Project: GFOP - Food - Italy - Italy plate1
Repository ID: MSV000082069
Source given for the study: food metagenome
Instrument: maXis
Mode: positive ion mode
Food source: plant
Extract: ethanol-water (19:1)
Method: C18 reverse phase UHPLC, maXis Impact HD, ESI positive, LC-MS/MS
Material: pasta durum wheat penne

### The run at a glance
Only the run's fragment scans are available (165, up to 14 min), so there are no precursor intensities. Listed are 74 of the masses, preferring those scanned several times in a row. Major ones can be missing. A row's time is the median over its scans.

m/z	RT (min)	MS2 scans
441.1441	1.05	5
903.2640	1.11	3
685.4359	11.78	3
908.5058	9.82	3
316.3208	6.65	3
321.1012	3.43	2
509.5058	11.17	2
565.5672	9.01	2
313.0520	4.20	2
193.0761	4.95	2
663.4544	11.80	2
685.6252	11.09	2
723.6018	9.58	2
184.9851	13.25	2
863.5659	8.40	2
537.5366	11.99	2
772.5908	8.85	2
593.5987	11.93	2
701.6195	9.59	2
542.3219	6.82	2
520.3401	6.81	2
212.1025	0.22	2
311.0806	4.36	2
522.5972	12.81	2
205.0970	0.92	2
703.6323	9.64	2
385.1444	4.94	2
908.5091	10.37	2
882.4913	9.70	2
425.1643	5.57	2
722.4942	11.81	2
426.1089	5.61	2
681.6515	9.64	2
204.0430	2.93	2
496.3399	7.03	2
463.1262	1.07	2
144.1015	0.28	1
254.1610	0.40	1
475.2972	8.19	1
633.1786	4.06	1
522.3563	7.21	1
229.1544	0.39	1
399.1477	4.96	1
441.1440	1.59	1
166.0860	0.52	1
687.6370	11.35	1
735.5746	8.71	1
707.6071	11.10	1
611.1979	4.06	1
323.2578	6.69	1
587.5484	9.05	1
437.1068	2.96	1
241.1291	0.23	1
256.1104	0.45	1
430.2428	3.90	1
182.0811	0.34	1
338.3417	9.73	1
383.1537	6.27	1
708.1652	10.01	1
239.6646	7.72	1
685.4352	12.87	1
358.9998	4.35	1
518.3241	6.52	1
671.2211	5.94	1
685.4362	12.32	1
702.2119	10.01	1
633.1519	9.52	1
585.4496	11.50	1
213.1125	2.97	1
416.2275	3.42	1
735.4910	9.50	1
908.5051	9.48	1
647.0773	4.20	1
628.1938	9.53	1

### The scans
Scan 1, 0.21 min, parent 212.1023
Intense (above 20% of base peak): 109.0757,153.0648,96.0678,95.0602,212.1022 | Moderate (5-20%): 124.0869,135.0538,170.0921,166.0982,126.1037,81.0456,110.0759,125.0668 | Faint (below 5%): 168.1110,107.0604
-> Neutral losses: C2H2O to 170.0921. Fragment formulas: 153.0648 C7H9N2O2+, 124.0869 C6H10N3+, 109.0757 C6H9N2+, 95.0602 C5H7N2+. [M+H]+ of C9H13N3O3, probably N-Acetyl-3-methylhistidine, CC(=O)NC(Cc1cncn1C)C(=O)O. Likely class: Carboxylic acids and derivatives.
Ranked candidates for C9H13N3O3 [M+H]+: N-Acetyl-3-methylhistidine, CC(=O)NC(Cc1cncn1C)C(=O)O, p=0.78; N-Acetyl-1-methyl-histidine, CC(=O)NC(Cc1cn(C)cn1)C(=O)O, p=0.03; not listed, p=0.19

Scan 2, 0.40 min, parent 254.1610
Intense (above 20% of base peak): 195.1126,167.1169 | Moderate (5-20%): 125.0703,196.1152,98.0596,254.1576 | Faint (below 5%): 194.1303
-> Fragment formulas: 195.1126 C10H15N2O2+, 167.1169 C9H15N2O+. [M+H]+ of C11H19N5O2; a weak lead is Verpacamide A, NC(N)=NCCCC1NC(=O)C2CCCN2C1=O or something close to it. Likely class: Carboxylic acids and derivatives.

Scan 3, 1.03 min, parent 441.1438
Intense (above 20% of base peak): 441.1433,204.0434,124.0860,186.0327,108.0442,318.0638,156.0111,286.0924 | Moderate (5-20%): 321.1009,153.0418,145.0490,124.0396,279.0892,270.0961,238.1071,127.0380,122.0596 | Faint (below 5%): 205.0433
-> Neutral losses: C6H10O5 to 279.0892. Fragment formulas: 318.0638 C12H16NO7S+, 156.0111 C6H6NO2S+, 124.0860 C6H10N3+, 108.0442 C6H6NO+. [M+H]+ of C18H24N4O7S, probably Cc1cc(C)nc(NS(=O)(=O)c2ccc(NC3OC(CO)C(O)C(O)C3O)cc2)n1. Likely class: Benzene and substituted derivatives.
Ranked candidates for C18H24N4O7S [M+H]+: Cc1cc(C)nc(NS(=O)(=O)c2ccc(NC3OC(CO)C(O)C(O)C3O)cc2)n1, p=0.75; not listed, p=0.25

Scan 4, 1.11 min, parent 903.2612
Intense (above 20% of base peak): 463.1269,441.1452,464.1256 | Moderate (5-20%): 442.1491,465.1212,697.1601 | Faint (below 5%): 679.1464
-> Elutes with scan 3, and together they fit one molecule, C18H24N4O7S, as [M+H]+ there and [2M+Na]+ here. [2M+Na]+ of C18H24N4O7S, probably Cc1cc(C)nc(NS(=O)(=O)c2ccc(NC3OC(CO)C(O)C(O)C3O)cc2)n1. Likely class: Benzene and substituted derivatives. This ion alone may not settle the call.

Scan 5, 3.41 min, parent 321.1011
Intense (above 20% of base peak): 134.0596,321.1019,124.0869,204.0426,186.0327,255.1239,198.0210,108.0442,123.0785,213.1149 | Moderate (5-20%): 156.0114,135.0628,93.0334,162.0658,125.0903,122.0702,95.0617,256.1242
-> Peaks explained: 186.0327 C6H8N3O2S+, 134.0596 C8H8NO+, 124.0869 C6H10N3+. Level 2: N4-Acetylsulfamethazine | C14H16N4O3S | [M+H]+ | CC(=O)Nc1ccc(S(=O)(=O)Nc2nc(C)cc(C)n2)cc1. Compound class: Benzene and substituted derivatives.

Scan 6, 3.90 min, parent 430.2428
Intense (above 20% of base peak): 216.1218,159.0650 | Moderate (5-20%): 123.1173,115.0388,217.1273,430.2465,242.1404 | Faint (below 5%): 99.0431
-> Assigned ions: 216.1218 C10H18NO4+, 159.0650 C7H11O4+, 123.1173 C9H15+, 115.0388 C5H7O3+, 99.0431 C5H7O2+. [M+H]+ of C21H35NO8, probably COC(=O)CCC(=O)OCCN1C(C)(C)CC(OC(=O)CCC(=O)OC)CC1(C)C. Likely class: Carboxylic acids and derivatives.
Ranked candidates for C21H35NO8 [M+H]+: COC(=O)CCC(=O)OCCN1C(C)(C)CC(OC(=O)CCC(=O)OC)CC1(C)C, p=0.78; not listed, p=0.22

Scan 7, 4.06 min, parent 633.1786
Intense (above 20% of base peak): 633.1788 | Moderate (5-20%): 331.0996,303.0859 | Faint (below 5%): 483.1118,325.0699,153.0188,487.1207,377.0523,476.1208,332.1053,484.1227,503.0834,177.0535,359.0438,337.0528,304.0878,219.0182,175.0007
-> Neutral losses: C6H10O4 to 487.1207. Assigned ions: 331.0996 C12H20NaO9+, 325.0699 C18H13O6+, 303.0859 C16H15O6+, 153.0188 C7H5O4+. [M+Na]+ of C28H34O15; probably Hesperidin, COc1ccc(C2CC(=O)c3c(O)cc(OC4OC(COC5OC(C)C(O)C(O)C5O)C(O)C(O)C4O)cc3O2)cc1O or a near isomer. Likely class: Flavonoids.
Ranked candidates for C28H34O15 [M+Na]+: Hesperidin, COc1ccc(C2CC(=O)c3c(O)cc(OC4OC(COC5OC(C)C(O)C(O)C5O)C(O)C(O)C4O)cc3O2)cc1O, p=0.30; Neohesperidin, COc1ccc(C2CC(=O)c3c(O)cc(OC4OC(CO)C(O)C(O)C4OC4OC(C)C(O)C(O)C4O)cc3O2)cc1O, p=0.10; COc1cc(C2CC(=O)c3c(O)cc(OC4OC(CO)C(O)C(O)C4OC4OC(C)C(O)C(O)C4O)cc3O2)ccc1O, p=0.04; not listed, p=0.56

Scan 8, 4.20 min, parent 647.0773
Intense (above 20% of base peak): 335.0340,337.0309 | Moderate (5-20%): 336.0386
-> [2M+Na]+ of C12H13ClN4O2S; best candidate, uncertain: Cc1cc(C)nc(NS(=O)(=O)c2ccc(N)c(Cl)c2)n1. Likely class: Benzene and substituted derivatives. This ion alone may not settle the call.

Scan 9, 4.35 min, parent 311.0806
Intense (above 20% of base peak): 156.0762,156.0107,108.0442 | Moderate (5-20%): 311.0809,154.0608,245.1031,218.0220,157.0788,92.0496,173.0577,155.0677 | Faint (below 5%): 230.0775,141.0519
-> Fragments: 156.0762 C6H10N3O2+, 156.0107 C6H6NO2S+, 108.0442 C6H6NO+. [M+H]+ of C12H14N4O4S, probably Sulfadimethoxine, COc1cc(NS(=O)(=O)c2ccc(N)cc2)nc(OC)n1.
Ranked candidates for C12H14N4O4S [M+H]+: Sulfadimethoxine, COc1cc(NS(=O)(=O)c2ccc(N)cc2)nc(OC)n1, p=0.79; sulphamoprine, COc1cc(OC)nc(NS(=O)(=O)c2ccc(N)cc2)n1, p=0.09; Sulfadoxine, COc1ncnc(NS(=O)(=O)c2ccc(N)cc2)c1OC, p=0.05; not listed, p=0.07

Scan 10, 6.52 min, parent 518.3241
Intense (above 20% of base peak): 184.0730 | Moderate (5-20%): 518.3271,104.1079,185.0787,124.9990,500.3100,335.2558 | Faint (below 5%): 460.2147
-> Assigned ions: 184.0730 C5H15NO4P+, 124.9990 C2H6O4P+. LPC 18:3, C26H48NO7P, [M+H]+; lysophosphatidylcholine by its class-specific fragments. Double-bond position and branching are not determined.

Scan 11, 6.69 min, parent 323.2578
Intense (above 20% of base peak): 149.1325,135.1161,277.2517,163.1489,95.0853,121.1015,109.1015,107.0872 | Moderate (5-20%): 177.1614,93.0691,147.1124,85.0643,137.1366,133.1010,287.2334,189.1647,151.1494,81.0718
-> Losses: CH2O2 (formic acid (or H2O + CO)) to 277.2517. [M+H]+, C20H34O3, C=C1CCC2C(C)(C(=O)O)CCCC2(C)C1CCC(C)CCO, Imbricatolic Acid [level 2]. Belongs to Lipids and lipid-like molecules > Prenol lipids.

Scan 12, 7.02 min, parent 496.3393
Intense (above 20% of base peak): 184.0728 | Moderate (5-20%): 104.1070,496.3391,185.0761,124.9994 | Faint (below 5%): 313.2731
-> lysophosphatidylcholine; LPC 16:0; C24H50NO7P; [M+H]+.

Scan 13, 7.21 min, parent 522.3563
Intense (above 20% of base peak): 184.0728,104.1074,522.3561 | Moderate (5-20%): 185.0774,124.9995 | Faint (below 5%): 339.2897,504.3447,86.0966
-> Peaks explained: 504.3447 C26H51NO6P+, 339.2897 C21H39O3+, 184.0728 C5H15NO4P+, 124.9995 C2H6O4P+, 104.1074 C5H14NO+, 86.0966 C5H12N+. lysophosphatidylcholine; LPC 18:1; C26H52NO7P; [M+H]+. Double-bond position and branching are not determined.

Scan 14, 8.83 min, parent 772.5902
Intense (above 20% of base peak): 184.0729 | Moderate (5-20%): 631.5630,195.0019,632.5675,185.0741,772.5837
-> Assigned product ions: 631.5630 C41H75O4+, 184.0729 C5H15NO4P+. Lipid PE 38:2 (C43H82NO8P, [M+H]+); chains and positions are not fixed.

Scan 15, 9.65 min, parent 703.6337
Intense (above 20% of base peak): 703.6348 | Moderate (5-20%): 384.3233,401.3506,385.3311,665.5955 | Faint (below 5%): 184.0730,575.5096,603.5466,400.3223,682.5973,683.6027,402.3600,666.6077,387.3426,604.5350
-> [M+H]+ of C44H82N2O4; a weak lead is CCCCCCCCC=CCCCCCCCC(=O)OCC(CN1CCN(C)CC1)OC(=O)CCCCCCCC=CCCCCCCCC or something close to it. This scan alone may not settle the call.

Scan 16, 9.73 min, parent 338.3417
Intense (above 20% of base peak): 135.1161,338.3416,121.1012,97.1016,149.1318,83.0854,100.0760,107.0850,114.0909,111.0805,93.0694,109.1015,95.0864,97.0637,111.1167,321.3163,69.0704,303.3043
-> Assigned ions: 149.1318 C11H17+, 135.1161 C10H15+, 121.1012 C9H13+, 100.0760 C5H10NO+, 97.1016 C7H13+, 83.0854 C6H11+. C22H43NO, seen as [M+H]+: FA 22:1 amide.

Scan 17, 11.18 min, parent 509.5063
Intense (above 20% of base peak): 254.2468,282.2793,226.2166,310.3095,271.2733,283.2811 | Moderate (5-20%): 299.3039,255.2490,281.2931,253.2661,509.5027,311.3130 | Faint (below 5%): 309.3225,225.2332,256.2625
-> Fragment formulas: 282.2793 C18H36NO+, 254.2468 C16H32NO+. [M+H]+ of C32H64N2O2; a weak lead is N-[2-(tetradecanoylamino)ethyl]hexadecanamide, CCCCCCCCCCCCCCCC(=O)NCCNC(=O)CCCCCCCCCCCCC or something close to it.

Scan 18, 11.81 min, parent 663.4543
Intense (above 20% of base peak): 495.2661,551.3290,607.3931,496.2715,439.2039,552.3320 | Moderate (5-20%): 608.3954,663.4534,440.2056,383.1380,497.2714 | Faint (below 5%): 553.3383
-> Assigned ions: 551.3290 C34H48O4P+, 495.2661 C30H40O4P+, 439.2039 C26H32O4P+, 383.1380 C22H24O4P+. C42H63O4P, seen as [M+H]+. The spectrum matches Tris(2,4-di-tert-butylphenyl)phosphate, P(=O)(Oc1ccc(C(C)(C)C)cc1C(C)(C)C)(Oc1ccc(C(C)(C)C)cc1C(C)(C)C)Oc1ccc(C(C)(C)C)cc1C(C)(C)C (MSI level 2).

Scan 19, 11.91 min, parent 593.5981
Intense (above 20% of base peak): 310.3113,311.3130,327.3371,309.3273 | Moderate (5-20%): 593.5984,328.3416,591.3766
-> Fragment formulas: 327.3371 C20H43N2O+, 310.3113 C20H40NO+, 309.3273 C20H41N2+. [M+H]+ of C38H76N2O2; probably CCCCCCCCCCCCCCCCCC(=O)NCCNC(=O)CCCCCCCCCCCCCCCCC or a near isomer. Likely class: Fatty Acyls.

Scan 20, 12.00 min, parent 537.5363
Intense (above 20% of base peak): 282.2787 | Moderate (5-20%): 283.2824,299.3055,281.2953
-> Assigned product ions: 299.3055 C18H39N2O+, 282.2787 C18H36NO+. [M+H]+ of C34H68N2O2; a weak lead is N-[2-(hexadecanoylamino)ethyl]hexadecanamide, CCCCCCCCCCCCCCCC(=O)NCCNC(=O)CCCCCCCCCCCCCCC or something close to it. Likely class: Fatty Acyls.

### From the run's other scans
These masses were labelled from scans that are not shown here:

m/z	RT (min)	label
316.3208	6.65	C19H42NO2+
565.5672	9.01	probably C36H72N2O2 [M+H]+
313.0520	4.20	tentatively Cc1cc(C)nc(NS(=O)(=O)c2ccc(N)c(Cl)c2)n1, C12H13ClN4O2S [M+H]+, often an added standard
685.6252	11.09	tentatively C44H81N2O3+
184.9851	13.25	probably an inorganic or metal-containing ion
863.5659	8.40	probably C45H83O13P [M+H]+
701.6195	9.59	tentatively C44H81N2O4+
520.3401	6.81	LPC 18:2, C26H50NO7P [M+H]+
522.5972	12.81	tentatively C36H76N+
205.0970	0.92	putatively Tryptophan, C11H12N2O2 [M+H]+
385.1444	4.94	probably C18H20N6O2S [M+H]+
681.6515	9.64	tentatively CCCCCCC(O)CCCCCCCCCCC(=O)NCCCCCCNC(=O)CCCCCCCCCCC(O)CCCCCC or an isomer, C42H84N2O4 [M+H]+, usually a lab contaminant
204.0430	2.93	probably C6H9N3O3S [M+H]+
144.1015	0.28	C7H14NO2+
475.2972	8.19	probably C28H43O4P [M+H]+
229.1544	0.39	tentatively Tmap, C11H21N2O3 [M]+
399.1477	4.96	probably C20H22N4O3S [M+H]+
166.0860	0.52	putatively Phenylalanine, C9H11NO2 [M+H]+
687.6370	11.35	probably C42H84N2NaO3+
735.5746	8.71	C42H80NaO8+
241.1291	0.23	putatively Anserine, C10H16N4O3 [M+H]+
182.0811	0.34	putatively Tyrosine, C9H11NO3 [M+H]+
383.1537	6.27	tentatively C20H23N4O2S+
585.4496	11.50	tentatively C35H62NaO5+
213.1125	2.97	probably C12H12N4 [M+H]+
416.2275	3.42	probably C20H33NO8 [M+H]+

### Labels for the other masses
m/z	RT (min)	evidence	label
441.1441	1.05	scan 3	likely Cc1cc(C)nc(NS(=O)(=O)c2ccc(NC3OC(CO)C(O)C(O)C3O)cc2)n1, C18H24N4O7S [M+H]+
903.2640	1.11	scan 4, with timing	probably [2M+Na]+ of the molecule that gives 441.1441 (C18H24N4O7S)
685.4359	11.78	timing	probably [M+Na]+ of the molecule that gives 663.4544 (putatively Tris(2,4-di-tert-butylphenyl)phosphate), usually a lab contaminant
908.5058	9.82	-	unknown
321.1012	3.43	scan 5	putatively N4-Acetylsulfamethazine, C14H16N4O3S [M+H]+
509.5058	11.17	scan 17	tentatively N-[2-(tetradecanoylamino)ethyl]hexadecanamide or an isomer, C32H64N2O2 [M+H]+, usually a lab contaminant
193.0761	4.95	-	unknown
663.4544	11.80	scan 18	putatively Tris(2,4-di-tert-butylphenyl)phosphate, C42H63O4P [M+H]+, usually a lab contaminant
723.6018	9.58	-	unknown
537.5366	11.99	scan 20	tentatively N-[2-(hexadecanoylamino)ethyl]hexadecanamide or an isomer, C34H68N2O2 [M+H]+, usually a lab contaminant
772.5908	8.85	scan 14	PE 38:2, C43H82NO8P [M+H]+
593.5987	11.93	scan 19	likely CCCCCCCCCCCCCCCCCC(=O)NCCNC(=O)CCCCCCCCCCCCCCCCC or an isomer, C38H76N2O2 [M+H]+, usually a lab contaminant
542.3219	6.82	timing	probably [M+Na]+ of the molecule that gives 520.3401 (LPC 18:2)
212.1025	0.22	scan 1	likely N-Acetyl-3-methylhistidine, C9H13N3O3 [M+H]+
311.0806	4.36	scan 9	likely Sulfadimethoxine, C12H14N4O4S [M+H]+, often an added standard
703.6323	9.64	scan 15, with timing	tentatively CCCCCCCCC=CCCCCCCCC(=O)OCC(CN1CCN(C)CC1)OC(=O)CCCCCCCC=CCCCCCCCC or an isomer, C44H82N2O4 [M+H]+, though it may just be [M+Na]+ of the molecule that gives 681.6515 (C42H84N2O4), usually a lab contaminant
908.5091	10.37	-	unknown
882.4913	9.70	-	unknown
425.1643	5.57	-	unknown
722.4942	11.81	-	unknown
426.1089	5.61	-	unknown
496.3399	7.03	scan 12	LPC 16:0, C24H50NO7P [M+H]+
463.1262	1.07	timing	probably [M+Na]+ of the molecule that gives 441.1441 (C18H24N4O7S)
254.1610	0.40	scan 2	tentatively Verpacamide A or an isomer, C11H19N5O2 [M+H]+
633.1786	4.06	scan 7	likely Hesperidin or an isomer, C28H34O15 [M+Na]+
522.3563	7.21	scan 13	LPC 18:1, C26H52NO7P [M+H]+
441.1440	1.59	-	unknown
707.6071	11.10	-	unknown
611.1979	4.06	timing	probably [M+H]+ of the molecule that gives 633.1786 (likely Hesperidin or an isomer)
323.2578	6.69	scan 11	putatively Imbricatolic Acid, C20H34O3 [M+H]+
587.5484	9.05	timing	probably [M+Na]+ of the molecule that gives 565.5672 (C36H72N2O2)
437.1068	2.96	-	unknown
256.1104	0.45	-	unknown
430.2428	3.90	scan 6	likely COC(=O)CCC(=O)OCCN1C(C)(C)CC(OC(=O)CCC(=O)OC)CC1(C)C, C21H35NO8 [M+H]+, usually a lab contaminant
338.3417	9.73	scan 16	putatively FA 22:1 amide, C22H43NO [M+H]+, usually a lab contaminant
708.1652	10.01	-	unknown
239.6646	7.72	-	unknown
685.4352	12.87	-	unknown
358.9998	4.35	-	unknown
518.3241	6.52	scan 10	LPC 18:3, C26H48NO7P [M+H]+
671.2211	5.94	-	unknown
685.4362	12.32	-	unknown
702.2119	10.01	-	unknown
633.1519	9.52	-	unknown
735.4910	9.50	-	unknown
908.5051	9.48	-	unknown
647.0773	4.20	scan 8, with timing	probably [2M+Na]+ of the molecule that gives 313.0520 (tentatively Cc1cc(C)nc(NS(=O)(=O)c2ccc(N)c(Cl)c2)n1), often an added standard
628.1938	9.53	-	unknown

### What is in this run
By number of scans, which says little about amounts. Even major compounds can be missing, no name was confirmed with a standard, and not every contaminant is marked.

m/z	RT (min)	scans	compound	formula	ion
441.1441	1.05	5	likely Cc1cc(C)nc(NS(=O)(=O)c2ccc(NC3OC(CO)C(O)C(O)C3O)cc2)n1	C18H24N4O7S	[M+H]+
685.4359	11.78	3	putatively Tris(2,4-di-tert-butylphenyl)phosphate, usually a lab contaminant	C42H63O4P	probably [M+Na]+
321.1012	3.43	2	putatively N4-Acetylsulfamethazine	C14H16N4O3S	[M+H]+
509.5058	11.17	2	tentatively N-[2-(tetradecanoylamino)ethyl]hexadecanamide or an isomer, usually a lab contaminant	C32H64N2O2	[M+H]+
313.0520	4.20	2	tentatively Cc1cc(C)nc(NS(=O)(=O)c2ccc(N)c(Cl)c2)n1, often an added standard	C12H13ClN4O2S	[M+H]+
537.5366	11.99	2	tentatively N-[2-(hexadecanoylamino)ethyl]hexadecanamide or an isomer, usually a lab contaminant	C34H68N2O2	[M+H]+
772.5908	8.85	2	PE 38:2	C43H82NO8P	[M+H]+
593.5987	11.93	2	likely CCCCCCCCCCCCCCCCCC(=O)NCCNC(=O)CCCCCCCCCCCCCCCCC or an isomer, usually a lab contaminant	C38H76N2O2	[M+H]+
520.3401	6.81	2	LPC 18:2	C26H50NO7P	[M+H]+
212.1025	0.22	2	likely N-Acetyl-3-methylhistidine	C9H13N3O3	[M+H]+
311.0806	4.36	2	likely Sulfadimethoxine, often an added standard	C12H14N4O4S	[M+H]+
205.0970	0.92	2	putatively Tryptophan	C11H12N2O2	[M+H]+
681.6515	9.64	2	tentatively CCCCCCC(O)CCCCCCCCCCC(=O)NCCCCCCNC(=O)CCCCCCCCCCC(O)CCCCCC or an isomer, usually a lab contaminant	C42H84N2O4	[M+H]+
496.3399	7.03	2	LPC 16:0	C24H50NO7P	[M+H]+
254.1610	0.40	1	tentatively Verpacamide A or an isomer	C11H19N5O2	[M+H]+
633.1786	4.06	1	likely Hesperidin or an isomer	C28H34O15	[M+Na]+
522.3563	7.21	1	LPC 18:1	C26H52NO7P	[M+H]+
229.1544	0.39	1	tentatively Tmap	C11H21N2O3	[M]+
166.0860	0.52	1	putatively Phenylalanine	C9H11NO2	[M+H]+
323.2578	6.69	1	putatively Imbricatolic Acid	C20H34O3	[M+H]+
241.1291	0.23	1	putatively Anserine	C10H16N4O3	[M+H]+
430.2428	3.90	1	likely COC(=O)CCC(=O)OCCN1C(C)(C)CC(OC(=O)CCC(=O)OC)CC1(C)C, usually a lab contaminant	C21H35NO8	[M+H]+
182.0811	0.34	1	putatively Tyrosine	C9H11NO3	[M+H]+
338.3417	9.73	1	putatively FA 22:1 amide, usually a lab contaminant	C22H43NO	[M+H]+
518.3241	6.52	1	LPC 18:3	C26H48NO7P	[M+H]+